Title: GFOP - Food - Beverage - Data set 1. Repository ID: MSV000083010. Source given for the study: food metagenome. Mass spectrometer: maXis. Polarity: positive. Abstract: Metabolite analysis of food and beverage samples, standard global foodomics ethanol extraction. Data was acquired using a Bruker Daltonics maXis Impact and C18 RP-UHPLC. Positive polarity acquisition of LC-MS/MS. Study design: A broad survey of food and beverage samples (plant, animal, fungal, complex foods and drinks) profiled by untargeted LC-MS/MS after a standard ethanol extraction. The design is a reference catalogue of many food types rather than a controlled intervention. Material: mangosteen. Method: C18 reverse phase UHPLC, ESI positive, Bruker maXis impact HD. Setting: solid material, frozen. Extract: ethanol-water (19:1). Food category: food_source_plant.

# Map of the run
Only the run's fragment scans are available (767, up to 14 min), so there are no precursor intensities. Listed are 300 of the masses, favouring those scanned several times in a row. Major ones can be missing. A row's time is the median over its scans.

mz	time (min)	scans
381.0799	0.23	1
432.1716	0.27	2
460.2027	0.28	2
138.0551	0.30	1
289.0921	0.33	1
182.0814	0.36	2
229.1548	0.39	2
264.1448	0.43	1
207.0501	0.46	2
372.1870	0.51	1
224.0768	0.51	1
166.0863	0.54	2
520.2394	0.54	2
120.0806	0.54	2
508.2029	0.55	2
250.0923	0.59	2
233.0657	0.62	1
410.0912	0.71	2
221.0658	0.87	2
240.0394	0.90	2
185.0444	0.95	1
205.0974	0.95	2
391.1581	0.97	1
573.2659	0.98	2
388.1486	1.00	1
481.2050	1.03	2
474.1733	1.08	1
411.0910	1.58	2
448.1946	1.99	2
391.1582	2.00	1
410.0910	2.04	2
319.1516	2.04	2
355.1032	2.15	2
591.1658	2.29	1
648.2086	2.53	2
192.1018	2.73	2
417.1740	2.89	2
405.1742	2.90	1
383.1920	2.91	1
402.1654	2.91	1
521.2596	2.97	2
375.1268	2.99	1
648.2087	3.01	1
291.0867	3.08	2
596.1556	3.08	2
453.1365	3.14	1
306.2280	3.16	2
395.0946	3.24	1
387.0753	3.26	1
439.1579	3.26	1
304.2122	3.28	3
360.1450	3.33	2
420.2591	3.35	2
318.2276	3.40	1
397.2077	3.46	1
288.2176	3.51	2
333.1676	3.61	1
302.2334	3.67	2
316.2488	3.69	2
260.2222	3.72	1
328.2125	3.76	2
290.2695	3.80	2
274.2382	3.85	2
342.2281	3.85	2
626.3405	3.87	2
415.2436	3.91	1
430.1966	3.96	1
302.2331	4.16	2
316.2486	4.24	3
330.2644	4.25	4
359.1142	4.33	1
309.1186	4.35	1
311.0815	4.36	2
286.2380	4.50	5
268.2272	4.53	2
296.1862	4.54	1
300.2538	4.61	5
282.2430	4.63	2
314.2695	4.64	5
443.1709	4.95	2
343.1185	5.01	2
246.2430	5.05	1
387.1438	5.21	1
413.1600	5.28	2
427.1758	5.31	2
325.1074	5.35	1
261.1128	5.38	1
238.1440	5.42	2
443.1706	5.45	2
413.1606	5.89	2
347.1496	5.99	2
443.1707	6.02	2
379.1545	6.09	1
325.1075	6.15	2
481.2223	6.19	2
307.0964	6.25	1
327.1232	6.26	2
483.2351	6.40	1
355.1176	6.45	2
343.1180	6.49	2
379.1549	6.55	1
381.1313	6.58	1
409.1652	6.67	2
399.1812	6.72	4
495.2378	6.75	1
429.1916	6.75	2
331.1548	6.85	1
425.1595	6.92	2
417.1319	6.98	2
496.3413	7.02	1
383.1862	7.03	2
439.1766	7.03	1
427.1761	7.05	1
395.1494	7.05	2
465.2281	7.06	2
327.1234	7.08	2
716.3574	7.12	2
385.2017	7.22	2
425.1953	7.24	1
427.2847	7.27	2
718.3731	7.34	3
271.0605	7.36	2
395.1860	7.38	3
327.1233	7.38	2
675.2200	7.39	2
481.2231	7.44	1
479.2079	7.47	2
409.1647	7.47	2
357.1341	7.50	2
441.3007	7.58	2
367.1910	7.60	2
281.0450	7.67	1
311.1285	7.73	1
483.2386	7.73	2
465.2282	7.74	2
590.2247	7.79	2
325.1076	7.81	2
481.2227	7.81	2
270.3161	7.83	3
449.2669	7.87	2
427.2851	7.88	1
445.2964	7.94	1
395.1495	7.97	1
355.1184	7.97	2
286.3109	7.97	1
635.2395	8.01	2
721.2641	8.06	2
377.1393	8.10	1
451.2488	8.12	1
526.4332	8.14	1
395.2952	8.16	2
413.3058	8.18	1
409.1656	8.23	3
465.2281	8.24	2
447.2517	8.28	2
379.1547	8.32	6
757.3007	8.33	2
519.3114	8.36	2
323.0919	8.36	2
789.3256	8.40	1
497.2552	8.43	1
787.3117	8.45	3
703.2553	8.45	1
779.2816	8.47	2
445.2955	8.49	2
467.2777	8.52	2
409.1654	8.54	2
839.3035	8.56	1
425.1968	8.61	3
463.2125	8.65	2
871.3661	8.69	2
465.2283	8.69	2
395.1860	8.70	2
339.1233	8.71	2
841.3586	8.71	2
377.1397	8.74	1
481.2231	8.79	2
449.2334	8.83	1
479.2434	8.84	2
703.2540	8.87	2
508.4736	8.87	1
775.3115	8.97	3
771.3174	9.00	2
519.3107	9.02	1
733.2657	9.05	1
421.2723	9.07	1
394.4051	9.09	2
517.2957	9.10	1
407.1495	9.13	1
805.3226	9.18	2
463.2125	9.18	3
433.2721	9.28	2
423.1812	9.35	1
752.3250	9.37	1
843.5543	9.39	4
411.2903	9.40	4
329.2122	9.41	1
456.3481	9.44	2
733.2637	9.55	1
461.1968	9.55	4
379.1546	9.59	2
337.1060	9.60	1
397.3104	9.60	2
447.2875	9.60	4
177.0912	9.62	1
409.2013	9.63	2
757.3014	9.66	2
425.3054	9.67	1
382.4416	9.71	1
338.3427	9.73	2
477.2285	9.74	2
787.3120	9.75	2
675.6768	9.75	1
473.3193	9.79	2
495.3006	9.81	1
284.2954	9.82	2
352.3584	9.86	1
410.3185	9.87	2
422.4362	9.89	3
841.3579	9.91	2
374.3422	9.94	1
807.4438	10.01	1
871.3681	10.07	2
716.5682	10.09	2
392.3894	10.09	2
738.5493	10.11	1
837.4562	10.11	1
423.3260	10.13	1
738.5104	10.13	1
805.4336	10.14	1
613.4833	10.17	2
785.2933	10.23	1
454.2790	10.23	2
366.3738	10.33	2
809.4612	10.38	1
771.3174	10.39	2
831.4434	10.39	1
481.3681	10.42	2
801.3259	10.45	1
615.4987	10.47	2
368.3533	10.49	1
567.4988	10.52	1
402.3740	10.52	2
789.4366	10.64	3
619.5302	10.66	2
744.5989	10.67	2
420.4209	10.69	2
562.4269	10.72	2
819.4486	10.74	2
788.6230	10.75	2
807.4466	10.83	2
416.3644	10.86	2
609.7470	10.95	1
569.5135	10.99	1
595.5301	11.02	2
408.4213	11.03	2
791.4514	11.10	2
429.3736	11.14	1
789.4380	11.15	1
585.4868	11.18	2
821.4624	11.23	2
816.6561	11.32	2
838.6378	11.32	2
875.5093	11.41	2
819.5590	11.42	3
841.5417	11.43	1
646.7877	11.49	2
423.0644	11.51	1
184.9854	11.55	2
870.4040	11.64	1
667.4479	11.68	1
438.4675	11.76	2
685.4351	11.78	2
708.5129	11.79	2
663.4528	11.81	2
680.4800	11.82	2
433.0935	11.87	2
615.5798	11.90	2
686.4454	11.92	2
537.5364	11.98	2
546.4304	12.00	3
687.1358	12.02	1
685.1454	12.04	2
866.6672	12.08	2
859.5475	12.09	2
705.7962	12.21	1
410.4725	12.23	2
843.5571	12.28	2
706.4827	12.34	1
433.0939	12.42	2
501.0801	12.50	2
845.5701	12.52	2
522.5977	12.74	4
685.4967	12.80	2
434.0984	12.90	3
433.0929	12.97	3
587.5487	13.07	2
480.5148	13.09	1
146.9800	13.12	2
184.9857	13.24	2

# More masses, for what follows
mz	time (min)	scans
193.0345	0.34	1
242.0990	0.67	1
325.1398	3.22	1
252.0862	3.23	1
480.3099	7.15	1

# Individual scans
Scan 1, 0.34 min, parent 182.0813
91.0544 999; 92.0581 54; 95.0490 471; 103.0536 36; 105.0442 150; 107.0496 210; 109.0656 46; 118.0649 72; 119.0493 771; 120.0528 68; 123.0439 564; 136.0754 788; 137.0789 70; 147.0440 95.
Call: C9H11NO3, seen as [M+H]+. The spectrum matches Tyrosine, NC(Cc1ccc(O)cc1)C(=O)O (MSI level 2). Class: Carboxylic acids and derivatives.
Annotated peaks:
147.0440 = C9H7O2+ (loss of H2O + NH3)
136.0754 = C8H10NO+ tyrosine immonium
123.0439 = C7H7O2+ (loss of C2H5NO)
119.0493 = C8H7O+ (loss of CH5NO2)
118.0649 = C8H8N+ (loss of CH2O2 + H2O)
109.0656 = C7H9O+ (piece *Cc1ccc(O)cc1)
107.0496 = C7H7O+ hydroxybenzyl
103.0536 = C8H7+ (loss of CH5NO3)
95.0490 = C6H7O+ (piece *c1ccc(O)cc1)
91.0544 = C7H7+ benzyl/tropylium

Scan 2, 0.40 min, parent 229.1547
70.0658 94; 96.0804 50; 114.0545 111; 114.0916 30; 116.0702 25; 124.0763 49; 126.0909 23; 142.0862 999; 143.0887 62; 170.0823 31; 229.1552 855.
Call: [M]+ of C11H21N2O3; best candidate, uncertain: Tmap, CC(C(=O)N1CCCC1C(=O)[O-])[N+](C)(C)C. Confidence 0.69.
Annotated peaks:
229.1552 = C11H21N2O3+ (precursor)
142.0862 = C7H12NO2+ (loss of C4H9NO)
124.0763 = C7H10NO+ (loss of C4H11NO2)
114.0545 = C5H8NO2+ (loss of C6H13NO)
96.0804 = C6H10N+ (loss of C5H11NO3)
70.0658 = C4H8N+ (loss of C7H13NO3)
Chance of each structure:
Tmap, CC(C(=O)N1CCCC1C(=O)[O-])[N+](C)(C)C as [M]+ (69%)
C[N+](C)(C)CCC(=O)N1CCCC1C(=O)O as [M]+ (in silico) (3%)
not listed (28%)

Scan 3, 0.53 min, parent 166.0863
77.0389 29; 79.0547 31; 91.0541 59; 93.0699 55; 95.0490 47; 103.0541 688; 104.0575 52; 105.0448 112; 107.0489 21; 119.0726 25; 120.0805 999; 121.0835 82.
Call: Neutral formula C9H11NO2 ([M+H]+); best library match Phenylalanine, SMILES NC(Cc1ccccc1)C(=O)O. Class: Organic acids and derivatives > Carboxylic acids and derivatives.
Annotated peaks:
120.0805 = C8H10N+ phenylalanine immonium
103.0541 = C8H7+ (loss of CH5NO2)
95.0490 = C6H7O+ (loss of C3H5NO)
93.0699 = C7H9+ (piece *Cc1ccccc1)
91.0541 = C7H7+ benzyl/tropylium
79.0547 = C6H7+ (piece *c1ccccc1)

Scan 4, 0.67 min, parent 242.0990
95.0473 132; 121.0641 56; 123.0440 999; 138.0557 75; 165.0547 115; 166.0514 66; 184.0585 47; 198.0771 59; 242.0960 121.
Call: Likely pantothenic acid, CC(C)(CO)C(O)C(=O)NCCC(=O)O (C9H17NO5, [M+Na]+). This ion alone may not settle the call. Confidence 0.79.
Annotated peaks:
184.0585 = C6H11NNaO4+ (loss of C3H6O)
165.0547 = C9H9O3+
138.0557 = C7H8NO2+
123.0440 = C7H7O2+
121.0641 = C8H9O+
95.0473 = C4H8NaO+ (loss of C5H9NO4)

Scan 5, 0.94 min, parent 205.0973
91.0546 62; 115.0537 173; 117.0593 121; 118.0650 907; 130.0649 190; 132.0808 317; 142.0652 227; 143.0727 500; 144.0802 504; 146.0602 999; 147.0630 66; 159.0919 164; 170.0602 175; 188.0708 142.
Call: C11H12N2O2, seen as [M+H]+. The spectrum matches Tryptophan, NC(Cc1c[nH]c2ccccc12)C(=O)O (MSI level 2). Belongs to Indoles and derivatives.
Annotated peaks:
188.0708 = C11H10NO2+ (loss of NH3)
170.0602 = C11H8NO+ (loss of H2O + NH3)
159.0919 = C10H11N2+ tryptophan immonium
146.0602 = C9H8NO+ (loss of C2H5NO)
144.0802 = C10H10N+ (loss of CH3NO2)
143.0727 = C10H9N+•
142.0652 = C10H8N+ (loss of CH5NO2)
132.0808 = C9H10N+ (piece *Cc1c[nH]c2ccccc12)
130.0649 = C9H8N+ indolylmethyl (quinolinium)
118.0650 = C8H8N+ (piece *c1c[nH]c2ccccc12)
115.0537 = C9H7+ (loss of C2H6N2O2)
91.0546 = C7H7+ (loss of C4H6N2O2)

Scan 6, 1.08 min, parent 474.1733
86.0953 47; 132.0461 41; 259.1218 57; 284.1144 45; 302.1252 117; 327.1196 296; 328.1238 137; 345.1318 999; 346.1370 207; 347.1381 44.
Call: Likely Folinic acid, Nc1nc(=O)c2c([nH]1)NCC(CNc1ccc(C(=O)NC(CCC(=O)O)C(=O)O)cc1)N2C=O (C20H23N7O7, [M+H]+). Confidence 0.75. Likely class: Carboxylic acids and derivatives.
Annotated peaks:
302.1252 = C14H16N5O3+ (loss of C6H8N2O4)
284.1144 = C14H14N5O2+ (loss of C6H10N2O5)
Chance of each structure for C20H23N7O7 [M+H]+:
Folinic acid, Nc1nc(=O)c2c([nH]1)NCC(CNc1ccc(C(=O)NC(CCC(=O)O)C(=O)O)cc1)N2C=O (75%)
CN1C(=O)c2nc(N)nc(=O)n2CC1CNc1ccc(C(=O)NC(CCC(=O)O)C(=O)O)cc1 (5%)
10-Formyltetrahydrofolate, Nc1nc2c(c(=O)[nH]1)NC(CN(C=O)c1ccc(C(=O)NC(CCC(=O)O)C(=O)O)cc1)CN2 (3%)
not listed (17%)

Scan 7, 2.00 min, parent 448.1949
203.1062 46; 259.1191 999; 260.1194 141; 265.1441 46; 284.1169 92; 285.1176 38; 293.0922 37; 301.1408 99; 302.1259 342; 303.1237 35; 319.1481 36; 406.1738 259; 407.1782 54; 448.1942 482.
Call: [M+H]+ of C19H25N7O6; best candidate, uncertain: NC1=NC2NCC(CNc3ccc(C(=O)NC(CCC(=O)O)C(=O)O)cc3)NC2C(=O)N1. Confidence 0.57. Likely class: Carboxylic acids and derivatives.
Annotated peaks:
448.1942 = C19H26N7O6+ (precursor)
406.1738 = C18H24N5O6+ (loss of CH2N2)
301.1408 = C14H17N6O2+ (loss of C5H9NO4)
259.1191 = C13H15N4O2+ (loss of C6H11N3O4)
203.1062 = C13H15O2+
Chance of each structure for C19H25N7O6 [M+H]+:
NC1=NC2NCC(CNc3ccc(C(=O)NC(CCC(=O)O)C(=O)O)cc3)NC2C(=O)N1 (57%)
not listed (43%)

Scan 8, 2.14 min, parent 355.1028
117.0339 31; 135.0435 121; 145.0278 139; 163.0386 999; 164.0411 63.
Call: Putatively Chlorogenic Acid (C16H18O9, [M+H]+): c1cc(O)c(O)cc1C=CC(=O)OC1CC(O)(C(=O)O)CC(O)C1O Could also be Cryptochlorogenic acid (O=C(C=Cc1ccc(O)c(O)c1)OC1C(O)CC(O)(C(=O)O)CC1O). Compound class: Organooxygen compounds.
Annotated peaks:
163.0386 = C9H7O3+ (loss of C7H12O6)
145.0278 = C9H5O2+
135.0435 = C8H7O2+
117.0339 = C8H5O+

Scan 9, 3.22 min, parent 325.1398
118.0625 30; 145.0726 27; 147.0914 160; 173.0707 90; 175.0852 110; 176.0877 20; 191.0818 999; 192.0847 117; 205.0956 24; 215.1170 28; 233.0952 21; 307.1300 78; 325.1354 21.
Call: Likely Quinoxalinedione + 2Methyl +, Cc1cc2[nH]c(=O)c(=O)n(CC(O)C(O)C(O)CO)c2cc1C (C15H20N2O6, [M+H]+). Confidence 0.78. Likely class: Diazanaphthalenes.
Annotated peaks:
307.1300 = C15H19N2O5+ (loss of H2O)
191.0818 = C10H11N2O2+ (piece *n1c(=O)c(=O)[nH]c2cc(C)c(C)cc21)
173.0707 = C10H9N2O+ (loss of C5H12O5)
147.0914 = C9H11N2+ (loss of C6H10O6)
Chance of each structure for C15H20N2O6 [M+H]+:
Quinoxalinedione + 2Methyl +, Cc1cc2[nH]c(=O)c(=O)n(CC(O)C(O)C(O)CO)c2cc1C (78%)
Cc1cc2[nH]c(=O)c(=O)[nH]c2c(CC(O)C(O)C(O)CO)c1C (5%)
not listed (17%)

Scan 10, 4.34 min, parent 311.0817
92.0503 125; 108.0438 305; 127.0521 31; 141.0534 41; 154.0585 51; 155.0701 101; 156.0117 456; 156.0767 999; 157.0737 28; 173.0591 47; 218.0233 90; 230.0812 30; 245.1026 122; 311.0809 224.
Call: Neutral formula C12H14N4O4S ([M+H]+); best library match Sulfadimethoxine, SMILES COc1cc(NS(=O)(=O)c2ccc(N)cc2)nc(OC)n1. Alternative with the same formula: Sulfadoxine (COc1ncnc(NS(=O)(=O)c2ccc(N)cc2)c1OC). Compound class: Benzene and substituted derivatives.
Annotated peaks:
311.0809 = C12H15N4O4S+ (precursor)
245.1026 = C12H13N4O2+ (loss of H2O2S)
218.0233 = C6H8N3O4S+ (loss of C6H7N)
156.0767 = C6H10N3O2+ (loss of C6H5NO2S)
156.0117 = C6H6NO2S+ (loss of C6H9N3O2)
155.0701 = C8H11O3+ (loss of C4H4N4OS)
108.0438 = C6H6NO+
92.0503 = C6H6N+

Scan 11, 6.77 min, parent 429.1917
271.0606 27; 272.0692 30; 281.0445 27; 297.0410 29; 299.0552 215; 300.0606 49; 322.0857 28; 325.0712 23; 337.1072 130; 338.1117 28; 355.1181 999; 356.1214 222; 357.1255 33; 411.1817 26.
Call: [M+H]+ of C24H28O7; a weak lead is garcinone D, COc1c(O)cc2oc3cc(O)c(CC=C(C)C)c(O)c3c(=O)c2c1CCC(C)(C)O or something close to it. Confidence 0.68. Likely class: Benzopyrans.
Annotated peaks:
355.1181 = C20H19O6+ (loss of C4H10O)
299.0552 = C16H11O6+ (loss of C8H18O)
Chance of each structure for C24H28O7 [M+H]+:
garcinone D, COc1c(O)cc2oc3cc(O)c(CC=C(C)C)c(O)c3c(=O)c2c1CCC(C)(C)O (5%)
3-Isomangostin, COc1c(O)cc2oc3cc4c(c(O)c3c(=O)c2c1CCC(C)(C)O)CCC(C)(C)O4 (3%)
Cratoxylone, COc1c(O)cc2oc3cc(O)c(CCC(C)(C)O)c(O)c3c(=O)c2c1CC=C(C)C (3%)
not listed (89%)

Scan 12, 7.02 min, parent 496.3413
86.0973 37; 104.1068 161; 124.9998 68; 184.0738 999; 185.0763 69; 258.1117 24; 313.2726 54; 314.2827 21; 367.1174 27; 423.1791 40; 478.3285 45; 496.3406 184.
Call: LPC 16:0, C24H50NO7P, [M+H]+; lysophosphatidylcholine by its class-specific fragments.
Annotated peaks:
496.3406 = C24H51NO7P+ (precursor)
478.3285 = C24H49NO6P+ (loss of H2O)
313.2726 = C19H37O3+ (loss of C5H14NO4P)
184.0738 = C5H15NO4P+
124.9998 = C2H6O4P+
104.1068 = C5H14NO+

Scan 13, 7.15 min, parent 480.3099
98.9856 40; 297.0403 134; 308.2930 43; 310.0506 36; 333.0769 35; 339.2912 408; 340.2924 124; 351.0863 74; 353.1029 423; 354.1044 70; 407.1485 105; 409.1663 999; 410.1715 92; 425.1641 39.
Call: LPE 18:1, C23H46NO7P, [M+H]+; lysophosphatidylethanolamine by its class-specific fragments. Double-bond position and branching are not determined.

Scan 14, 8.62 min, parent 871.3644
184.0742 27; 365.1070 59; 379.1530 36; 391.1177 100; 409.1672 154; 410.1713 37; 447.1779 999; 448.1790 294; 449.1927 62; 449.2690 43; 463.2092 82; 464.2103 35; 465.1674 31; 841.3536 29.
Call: [2M+Na]+ of C25H28O6; a weak lead is beta-Mangostin, COc1cc2oc3cc(O)c(OC)c(CC=C(C)C)c3c(=O)c2c(O)c1CC=C(C)C or something close to it. This ion alone may not settle the call. Confidence 0.60.
Annotated peaks:
463.2092 = C26H32NaO6+
449.2690 = C29H37O4+
449.1927 = C25H30NaO6+
447.1779 = C25H28NaO6+
409.1672 = C15H30NaO11+
391.1177 = C23H19O6+

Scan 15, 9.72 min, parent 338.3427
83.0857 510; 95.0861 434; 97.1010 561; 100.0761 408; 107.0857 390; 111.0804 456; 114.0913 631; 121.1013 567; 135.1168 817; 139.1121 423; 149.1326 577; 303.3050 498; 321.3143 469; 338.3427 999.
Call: [M+H]+ of FA 22:1 amide, C22H43NO; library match, given at the level the spectrum supports. (fatty acid amide).
Annotated peaks:
338.3427 = C22H44NO+ (precursor)
321.3143 = C22H41O+ (loss of NH3)
303.3050 = C22H39+ (loss of H2O + NH3)
149.1326 = C11H17+
139.1121 = C9H15O+ (loss of C13H29N)
135.1168 = C10H15+
121.1013 = C9H13+
114.0913 = C6H12NO+
111.0804 = C7H11O+
107.0857 = C8H11+
100.0761 = C5H10NO+
97.1010 = C7H13+
95.0861 = C7H11+
83.0857 = C6H11+

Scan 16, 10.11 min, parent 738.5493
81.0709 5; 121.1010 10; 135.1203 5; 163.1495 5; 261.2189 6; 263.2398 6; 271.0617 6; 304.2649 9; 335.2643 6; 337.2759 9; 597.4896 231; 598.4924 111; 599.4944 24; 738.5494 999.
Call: A weak lead: HexCer 34:1;O3, C40H77NO9, [M+Na]+. This ion alone may not settle the call. Confidence 0.63.
Annotated peaks:
738.5494 = C40H77NNaO9+ (precursor)
597.4896 = C39H65O4+
121.1010 = C9H13+

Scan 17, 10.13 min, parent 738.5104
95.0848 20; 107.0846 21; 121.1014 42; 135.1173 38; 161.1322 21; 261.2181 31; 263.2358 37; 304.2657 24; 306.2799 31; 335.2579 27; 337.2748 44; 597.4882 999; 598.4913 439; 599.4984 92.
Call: phosphatidylethanolamine; PE 36:5; C41H72NO8P; [M+H]+.
Annotated peaks:
597.4882 = C39H65O4+ (loss of C2H8NO4P)
337.2748 = C21H37O3+
121.1014 = C9H13+

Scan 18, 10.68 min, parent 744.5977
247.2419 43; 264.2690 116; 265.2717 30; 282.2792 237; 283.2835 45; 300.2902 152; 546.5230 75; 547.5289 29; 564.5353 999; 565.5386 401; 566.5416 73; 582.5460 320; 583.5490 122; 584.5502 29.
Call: Lipid HexCer 36:1;O3 (C42H81NO9, [M+H]+); chains and positions are not fixed. Confidence 0.98.
Annotated peaks:
582.5460 = C36H72NO4+ (loss of C6H10O5)
564.5353 = C36H70NO3+ (loss of C6H12O6)
546.5230 = C36H68NO2+ (loss of C6H14O7)
300.2902 = C18H38NO2+
282.2792 = C18H36NO+
264.2690 = C18H34N+
247.2419 = C18H31+

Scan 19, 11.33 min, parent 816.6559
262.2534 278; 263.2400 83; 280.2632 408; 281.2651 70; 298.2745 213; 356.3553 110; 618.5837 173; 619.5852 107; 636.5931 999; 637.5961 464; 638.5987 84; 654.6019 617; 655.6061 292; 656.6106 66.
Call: A weak lead: HexCer 40:1;O4, C46H89NO10, [M+H]+. Confidence 0.67.
Annotated peaks:
654.6019 = C40H80NO5+ (loss of C6H10O5)
636.5931 = C40H78NO4+ (loss of C6H12O6)
618.5837 = C40H76NO3+ (loss of C6H14O7)
298.2745 = C18H36NO2+
280.2632 = C18H34NO+
262.2534 = C18H32N+

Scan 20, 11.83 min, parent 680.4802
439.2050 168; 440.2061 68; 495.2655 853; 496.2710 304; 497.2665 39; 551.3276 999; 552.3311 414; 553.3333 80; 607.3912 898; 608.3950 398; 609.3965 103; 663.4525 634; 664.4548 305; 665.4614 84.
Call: Likely Tris(2,4-di-tert-butylphenyl)phosphate, CC(C)(C)c1ccc(OP(=O)(Oc2ccc(C(C)(C)C)cc2C(C)(C)C)Oc2ccc(C(C)(C)C)cc2C(C)(C)C)c(C(C)(C)C)c1 (C42H63O4P, [M+NH4]+). Confidence 0.80. Likely class: Organic phosphoric acids and derivatives.
Annotated peaks:
663.4525 = C42H64O4P+ (loss of NH3)
607.3912 = C38H56O4P+ (loss of C4H11N)
551.3276 = C34H48O4P+ (loss of C8H19N)
495.2655 = C30H40O4P+ (loss of C12H27N)
439.2050 = C26H32O4P+
Chance of each structure for C42H63O4P [M+NH4]+:
Tris(2,4-di-tert-butylphenyl)phosphate, CC(C)(C)c1ccc(OP(=O)(Oc2ccc(C(C)(C)C)cc2C(C)(C)C)Oc2ccc(C(C)(C)C)cc2C(C)(C)C)c(C(C)(C)C)c1 (80%)
not listed (20%)

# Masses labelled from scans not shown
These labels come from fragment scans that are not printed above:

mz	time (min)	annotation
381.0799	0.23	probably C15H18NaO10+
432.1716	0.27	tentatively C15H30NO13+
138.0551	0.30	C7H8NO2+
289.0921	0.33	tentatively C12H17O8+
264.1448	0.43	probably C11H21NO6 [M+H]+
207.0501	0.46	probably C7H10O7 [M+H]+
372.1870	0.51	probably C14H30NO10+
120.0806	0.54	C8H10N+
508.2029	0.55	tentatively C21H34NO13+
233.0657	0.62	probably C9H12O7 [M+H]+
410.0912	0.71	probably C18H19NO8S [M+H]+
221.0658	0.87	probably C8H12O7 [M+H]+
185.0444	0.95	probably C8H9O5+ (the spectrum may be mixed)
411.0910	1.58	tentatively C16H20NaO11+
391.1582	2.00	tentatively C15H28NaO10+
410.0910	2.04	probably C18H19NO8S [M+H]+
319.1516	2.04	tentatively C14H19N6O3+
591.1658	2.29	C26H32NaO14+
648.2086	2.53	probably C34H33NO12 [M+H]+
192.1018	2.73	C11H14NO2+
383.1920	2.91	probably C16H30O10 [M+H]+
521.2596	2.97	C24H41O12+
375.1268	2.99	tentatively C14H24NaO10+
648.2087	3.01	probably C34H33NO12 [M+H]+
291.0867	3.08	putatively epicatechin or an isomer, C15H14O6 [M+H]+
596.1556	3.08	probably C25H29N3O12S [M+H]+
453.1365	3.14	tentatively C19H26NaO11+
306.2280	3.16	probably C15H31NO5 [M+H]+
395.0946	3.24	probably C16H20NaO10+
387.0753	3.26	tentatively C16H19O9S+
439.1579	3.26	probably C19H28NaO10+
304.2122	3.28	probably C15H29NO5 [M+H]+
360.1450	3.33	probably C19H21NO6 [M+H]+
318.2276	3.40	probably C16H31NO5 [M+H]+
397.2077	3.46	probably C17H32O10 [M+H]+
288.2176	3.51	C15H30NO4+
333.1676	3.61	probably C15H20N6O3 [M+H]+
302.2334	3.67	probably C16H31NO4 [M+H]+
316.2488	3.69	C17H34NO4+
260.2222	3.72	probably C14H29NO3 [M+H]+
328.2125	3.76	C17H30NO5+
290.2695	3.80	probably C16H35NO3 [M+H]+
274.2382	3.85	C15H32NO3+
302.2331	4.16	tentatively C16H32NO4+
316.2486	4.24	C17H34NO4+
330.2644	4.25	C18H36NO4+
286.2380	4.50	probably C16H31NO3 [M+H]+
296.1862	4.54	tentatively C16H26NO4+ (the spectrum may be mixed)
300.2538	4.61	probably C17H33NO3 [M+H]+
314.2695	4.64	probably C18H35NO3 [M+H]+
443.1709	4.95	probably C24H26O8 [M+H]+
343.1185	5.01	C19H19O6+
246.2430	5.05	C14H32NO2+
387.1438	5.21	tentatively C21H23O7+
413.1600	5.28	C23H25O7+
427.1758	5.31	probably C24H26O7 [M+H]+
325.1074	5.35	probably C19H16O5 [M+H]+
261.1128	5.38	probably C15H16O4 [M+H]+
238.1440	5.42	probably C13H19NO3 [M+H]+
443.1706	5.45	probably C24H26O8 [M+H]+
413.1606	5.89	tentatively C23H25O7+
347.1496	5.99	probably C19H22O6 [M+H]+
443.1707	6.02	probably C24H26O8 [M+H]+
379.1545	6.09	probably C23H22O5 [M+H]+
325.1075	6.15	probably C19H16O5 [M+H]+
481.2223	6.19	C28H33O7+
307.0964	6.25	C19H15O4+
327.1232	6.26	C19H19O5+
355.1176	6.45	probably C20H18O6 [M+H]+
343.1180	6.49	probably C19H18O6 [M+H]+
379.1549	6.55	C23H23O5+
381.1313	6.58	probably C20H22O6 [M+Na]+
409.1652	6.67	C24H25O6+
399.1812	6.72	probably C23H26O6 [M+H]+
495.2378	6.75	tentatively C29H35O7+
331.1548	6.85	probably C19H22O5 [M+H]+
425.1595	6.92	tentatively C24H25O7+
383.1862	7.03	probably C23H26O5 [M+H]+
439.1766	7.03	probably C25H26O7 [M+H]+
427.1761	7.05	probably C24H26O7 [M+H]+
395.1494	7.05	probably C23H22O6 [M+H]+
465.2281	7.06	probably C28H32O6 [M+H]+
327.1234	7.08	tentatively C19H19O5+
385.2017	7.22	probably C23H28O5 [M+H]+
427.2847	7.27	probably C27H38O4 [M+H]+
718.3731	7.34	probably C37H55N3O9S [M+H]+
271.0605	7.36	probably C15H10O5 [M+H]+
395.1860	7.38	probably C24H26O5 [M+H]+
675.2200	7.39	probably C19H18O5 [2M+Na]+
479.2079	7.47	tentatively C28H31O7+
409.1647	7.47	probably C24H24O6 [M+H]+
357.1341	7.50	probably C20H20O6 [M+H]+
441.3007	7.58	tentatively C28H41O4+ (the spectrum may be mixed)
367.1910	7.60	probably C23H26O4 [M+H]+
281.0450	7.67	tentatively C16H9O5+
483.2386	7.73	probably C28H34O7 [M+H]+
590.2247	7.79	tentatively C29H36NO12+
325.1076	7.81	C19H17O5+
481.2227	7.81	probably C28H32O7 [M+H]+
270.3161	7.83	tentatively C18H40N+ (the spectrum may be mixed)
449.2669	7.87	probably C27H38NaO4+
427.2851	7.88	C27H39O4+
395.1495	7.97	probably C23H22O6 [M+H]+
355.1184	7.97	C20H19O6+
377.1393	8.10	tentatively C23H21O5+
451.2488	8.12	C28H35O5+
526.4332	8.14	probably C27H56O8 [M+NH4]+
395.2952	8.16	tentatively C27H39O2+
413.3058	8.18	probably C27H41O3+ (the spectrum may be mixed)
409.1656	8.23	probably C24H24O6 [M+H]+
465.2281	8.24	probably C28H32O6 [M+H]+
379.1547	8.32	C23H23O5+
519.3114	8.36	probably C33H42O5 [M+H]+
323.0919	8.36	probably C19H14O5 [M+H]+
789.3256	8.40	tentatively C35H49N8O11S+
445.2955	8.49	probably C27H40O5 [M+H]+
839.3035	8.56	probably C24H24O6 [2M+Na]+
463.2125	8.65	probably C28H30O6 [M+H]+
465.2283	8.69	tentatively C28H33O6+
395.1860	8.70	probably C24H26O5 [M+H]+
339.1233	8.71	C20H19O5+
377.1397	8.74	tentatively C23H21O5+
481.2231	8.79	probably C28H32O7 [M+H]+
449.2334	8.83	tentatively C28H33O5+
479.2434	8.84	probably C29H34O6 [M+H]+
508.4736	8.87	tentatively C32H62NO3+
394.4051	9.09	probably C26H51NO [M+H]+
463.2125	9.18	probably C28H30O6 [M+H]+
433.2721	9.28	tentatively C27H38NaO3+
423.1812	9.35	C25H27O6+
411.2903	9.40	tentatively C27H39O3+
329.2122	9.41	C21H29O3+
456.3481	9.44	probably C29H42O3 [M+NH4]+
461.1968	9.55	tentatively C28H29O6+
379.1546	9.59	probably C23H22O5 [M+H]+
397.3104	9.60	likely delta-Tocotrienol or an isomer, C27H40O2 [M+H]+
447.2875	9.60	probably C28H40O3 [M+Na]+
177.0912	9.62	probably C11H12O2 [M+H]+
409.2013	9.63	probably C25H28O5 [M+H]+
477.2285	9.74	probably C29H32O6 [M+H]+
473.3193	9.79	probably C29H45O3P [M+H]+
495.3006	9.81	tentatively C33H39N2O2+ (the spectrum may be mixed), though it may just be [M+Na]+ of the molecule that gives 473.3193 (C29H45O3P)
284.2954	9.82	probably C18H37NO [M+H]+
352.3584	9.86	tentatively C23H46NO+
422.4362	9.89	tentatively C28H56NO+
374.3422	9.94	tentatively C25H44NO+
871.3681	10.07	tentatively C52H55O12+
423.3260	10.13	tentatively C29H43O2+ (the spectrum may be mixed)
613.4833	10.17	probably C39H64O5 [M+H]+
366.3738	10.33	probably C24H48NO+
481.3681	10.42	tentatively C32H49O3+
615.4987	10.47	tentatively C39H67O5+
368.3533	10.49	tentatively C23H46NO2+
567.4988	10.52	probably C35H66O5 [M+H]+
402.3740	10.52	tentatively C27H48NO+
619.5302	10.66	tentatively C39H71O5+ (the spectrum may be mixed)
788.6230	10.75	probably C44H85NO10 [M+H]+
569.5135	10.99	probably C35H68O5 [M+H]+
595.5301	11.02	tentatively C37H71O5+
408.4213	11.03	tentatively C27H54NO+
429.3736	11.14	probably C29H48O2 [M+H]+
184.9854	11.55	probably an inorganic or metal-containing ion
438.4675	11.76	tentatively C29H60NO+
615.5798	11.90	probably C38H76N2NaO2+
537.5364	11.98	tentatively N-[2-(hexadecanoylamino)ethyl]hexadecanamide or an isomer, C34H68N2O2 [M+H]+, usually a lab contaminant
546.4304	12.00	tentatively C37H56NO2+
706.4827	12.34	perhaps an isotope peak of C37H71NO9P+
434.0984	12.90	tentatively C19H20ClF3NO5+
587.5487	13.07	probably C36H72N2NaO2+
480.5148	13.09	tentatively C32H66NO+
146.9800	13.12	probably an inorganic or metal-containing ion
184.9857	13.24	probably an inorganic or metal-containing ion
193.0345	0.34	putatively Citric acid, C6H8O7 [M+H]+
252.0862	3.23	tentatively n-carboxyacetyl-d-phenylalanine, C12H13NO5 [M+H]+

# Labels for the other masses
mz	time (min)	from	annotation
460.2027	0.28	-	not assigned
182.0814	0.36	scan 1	putatively Tyrosine, C9H11NO3 [M+H]+
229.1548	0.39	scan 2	tentatively Tmap, C11H21N2O3 [M]+
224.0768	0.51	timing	probably [M+NH4]+ of the molecule that gives 207.0501 (C7H10O7)
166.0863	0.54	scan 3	putatively Phenylalanine, C9H11NO2 [M+H]+
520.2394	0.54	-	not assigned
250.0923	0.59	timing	probably [M+NH4]+ of the molecule that gives 233.0657 (C9H12O7)
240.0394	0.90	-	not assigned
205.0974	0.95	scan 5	putatively Tryptophan, C11H12N2O2 [M+H]+
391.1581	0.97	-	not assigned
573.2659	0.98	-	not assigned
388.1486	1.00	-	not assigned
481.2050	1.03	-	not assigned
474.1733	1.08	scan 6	likely Folinic acid, C20H23N7O7 [M+H]+
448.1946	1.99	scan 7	tentatively NC1=NC2NCC(CNc3ccc(C(=O)NC(CCC(=O)O)C(=O)O)cc3)NC2C(=O)N1, C19H25N7O6 [M+H]+
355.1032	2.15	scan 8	putatively Chlorogenic Acid or an isomer, C16H18O9 [M+H]+
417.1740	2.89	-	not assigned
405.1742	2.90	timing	probably [M+Na]+ of the molecule that gives 383.1920 (C16H30O10)
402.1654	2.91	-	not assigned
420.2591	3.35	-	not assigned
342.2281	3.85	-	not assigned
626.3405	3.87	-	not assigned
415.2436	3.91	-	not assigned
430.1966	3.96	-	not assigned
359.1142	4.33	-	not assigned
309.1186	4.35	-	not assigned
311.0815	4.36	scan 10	putatively Sulfadimethoxine or an isomer, C12H14N4O4S [M+H]+, often an added standard
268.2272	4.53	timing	probably [M+H-H2O]+ of the molecule that gives 286.2380 (C16H31NO3)
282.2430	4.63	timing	probably [M+H-H2O]+ of the molecule that gives 300.2538 (C17H33NO3)
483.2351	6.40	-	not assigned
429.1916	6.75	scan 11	tentatively garcinone D or an isomer, C24H28O7 [M+H]+
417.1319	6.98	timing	probably [M+Na]+ of the molecule that gives 395.1494 (C23H22O6)
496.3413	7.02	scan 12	LPC 16:0, C24H50NO7P [M+H]+
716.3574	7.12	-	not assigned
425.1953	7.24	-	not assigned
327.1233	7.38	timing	probably [M+H]+ of the molecule that gives 675.2200 (C19H18O5)
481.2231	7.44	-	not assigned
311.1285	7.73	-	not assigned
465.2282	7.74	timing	probably [M+H-H2O]+ of the molecule that gives 483.2386 (C28H34O7)
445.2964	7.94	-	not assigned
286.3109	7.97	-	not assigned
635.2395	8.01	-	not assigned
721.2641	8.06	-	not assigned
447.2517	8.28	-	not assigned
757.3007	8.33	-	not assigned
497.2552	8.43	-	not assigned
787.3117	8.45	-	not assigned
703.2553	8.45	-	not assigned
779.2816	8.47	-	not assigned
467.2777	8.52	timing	probably [M+Na]+ of the molecule that gives 445.2955 (C27H40O5)
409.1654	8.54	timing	probably [M+H]+ of the molecule that gives 839.3035 (C24H24O6)
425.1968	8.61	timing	probably [M+H]+ of the molecule that gives 871.3661 (tentatively beta-Mangostin or an isomer)
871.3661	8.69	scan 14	tentatively beta-Mangostin or an isomer, C25H28O6 [2M+Na]+
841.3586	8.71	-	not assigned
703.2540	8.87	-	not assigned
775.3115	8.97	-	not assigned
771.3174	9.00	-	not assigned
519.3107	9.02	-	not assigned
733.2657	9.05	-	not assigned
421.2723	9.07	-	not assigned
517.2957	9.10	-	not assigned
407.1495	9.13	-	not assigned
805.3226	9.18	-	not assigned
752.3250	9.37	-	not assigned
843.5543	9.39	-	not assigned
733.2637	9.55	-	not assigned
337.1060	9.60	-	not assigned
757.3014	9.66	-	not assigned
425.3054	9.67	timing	probably [M+H]+ of the molecule that gives 447.2875 (C28H40O3)
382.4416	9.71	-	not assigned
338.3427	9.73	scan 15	putatively FA 22:1 amide, C22H43NO [M+H]+, usually a lab contaminant
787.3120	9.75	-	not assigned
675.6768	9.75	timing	probably [2M+H]+ of the molecule that gives 338.3427 (putatively FA 22:1 amide), usually a lab contaminant
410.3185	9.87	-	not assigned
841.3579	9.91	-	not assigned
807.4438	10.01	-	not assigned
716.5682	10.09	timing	probably [M+H]+ of the molecule that gives 738.5493 (tentatively HexCer 34:1;O3)
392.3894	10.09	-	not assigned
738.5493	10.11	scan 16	tentatively HexCer 34:1;O3, C40H77NO9 [M+Na]+
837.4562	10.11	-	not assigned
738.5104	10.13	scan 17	PE 36:5, C41H72NO8P [M+H]+
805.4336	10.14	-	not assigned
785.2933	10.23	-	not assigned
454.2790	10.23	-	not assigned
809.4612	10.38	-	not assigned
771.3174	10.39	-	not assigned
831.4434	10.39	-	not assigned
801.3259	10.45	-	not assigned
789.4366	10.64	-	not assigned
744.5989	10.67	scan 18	HexCer 36:1;O3, C42H81NO9 [M+H]+
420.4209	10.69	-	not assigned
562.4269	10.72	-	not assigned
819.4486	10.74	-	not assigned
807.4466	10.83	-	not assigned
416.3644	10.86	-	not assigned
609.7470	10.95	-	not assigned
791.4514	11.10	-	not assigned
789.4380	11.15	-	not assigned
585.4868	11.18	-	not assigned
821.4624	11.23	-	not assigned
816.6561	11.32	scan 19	tentatively HexCer 40:1;O4, C46H89NO10 [M+H]+
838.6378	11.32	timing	probably [M+Na]+ of the molecule that gives 816.6561 (tentatively HexCer 40:1;O4)
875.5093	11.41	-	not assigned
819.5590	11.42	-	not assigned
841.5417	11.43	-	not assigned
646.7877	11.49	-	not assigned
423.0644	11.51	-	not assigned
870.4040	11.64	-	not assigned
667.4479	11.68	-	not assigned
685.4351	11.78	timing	probably [M+Na]+ of the molecule that gives 680.4800 (likely Tris(2,4-di-tert-butylphenyl)phosphate), usually a lab contaminant
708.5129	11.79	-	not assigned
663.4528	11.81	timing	probably [M+H]+ of the molecule that gives 680.4800 (likely Tris(2,4-di-tert-butylphenyl)phosphate), usually a lab contaminant
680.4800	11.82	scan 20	likely Tris(2,4-di-tert-butylphenyl)phosphate, C42H63O4P [M+NH4]+, usually a lab contaminant
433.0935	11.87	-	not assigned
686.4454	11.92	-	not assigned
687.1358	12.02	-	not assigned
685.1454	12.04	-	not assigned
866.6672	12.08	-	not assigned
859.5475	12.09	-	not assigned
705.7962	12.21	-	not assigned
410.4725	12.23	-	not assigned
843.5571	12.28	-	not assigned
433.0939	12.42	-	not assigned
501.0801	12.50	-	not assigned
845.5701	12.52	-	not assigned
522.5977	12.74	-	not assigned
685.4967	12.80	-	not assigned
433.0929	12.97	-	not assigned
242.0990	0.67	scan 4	likely pantothenic acid, C9H17NO5 [M+Na]+
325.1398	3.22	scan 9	likely Quinoxalinedione + 2Methyl +, C15H20N2O6 [M+H]+
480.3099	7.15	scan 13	LPE 18:1, C23H46NO7P [M+H]+

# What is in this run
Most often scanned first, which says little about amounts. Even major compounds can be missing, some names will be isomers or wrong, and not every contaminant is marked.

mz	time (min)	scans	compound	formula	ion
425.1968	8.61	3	tentatively beta-Mangostin or an isomer	C25H28O6	probably [M+H]+
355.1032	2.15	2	putatively Chlorogenic Acid or an isomer	C16H18O9	[M+H]+
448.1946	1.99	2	tentatively NC1=NC2NCC(CNc3ccc(C(=O)NC(CCC(=O)O)C(=O)O)cc3)NC2C(=O)N1	C19H25N7O6	[M+H]+
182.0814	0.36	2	putatively Tyrosine	C9H11NO3	[M+H]+
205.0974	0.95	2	putatively Tryptophan	C11H12N2O2	[M+H]+
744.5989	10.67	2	HexCer 36:1;O3	C42H81NO9	[M+H]+
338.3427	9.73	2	putatively FA 22:1 amide, usually a lab contaminant	C22H43NO	[M+H]+
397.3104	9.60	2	likely delta-Tocotrienol or an isomer	C27H40O2	[M+H]+
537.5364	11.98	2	tentatively N-[2-(hexadecanoylamino)ethyl]hexadecanamide or an isomer, usually a lab contaminant	C34H68N2O2	[M+H]+
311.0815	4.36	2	putatively Sulfadimethoxine or an isomer, often an added standard	C12H14N4O4S	[M+H]+
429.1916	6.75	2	tentatively garcinone D or an isomer	C24H28O7	[M+H]+
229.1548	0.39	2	tentatively Tmap	C11H21N2O3	[M]+
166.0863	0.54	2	putatively Phenylalanine	C9H11NO2	[M+H]+
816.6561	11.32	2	tentatively HexCer 40:1;O4	C46H89NO10	[M+H]+
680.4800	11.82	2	likely Tris(2,4-di-tert-butylphenyl)phosphate, usually a lab contaminant	C42H63O4P	[M+NH4]+
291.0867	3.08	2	putatively epicatechin or an isomer	C15H14O6	[M+H]+
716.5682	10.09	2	tentatively HexCer 34:1;O3	C40H77NO9	probably [M+H]+
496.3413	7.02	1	LPC 16:0	C24H50NO7P	[M+H]+
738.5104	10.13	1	PE 36:5	C41H72NO8P	[M+H]+
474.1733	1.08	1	likely Folinic acid	C20H23N7O7	[M+H]+
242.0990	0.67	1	likely pantothenic acid	C9H17NO5	[M+Na]+
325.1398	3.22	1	likely Quinoxalinedione + 2Methyl +	C15H20N2O6	[M+H]+
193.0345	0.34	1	putatively Citric acid	C6H8O7	[M+H]+
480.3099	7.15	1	LPE 18:1	C23H46NO7P	[M+H]+
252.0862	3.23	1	tentatively n-carboxyacetyl-d-phenylalanine	C12H13NO5	[M+H]+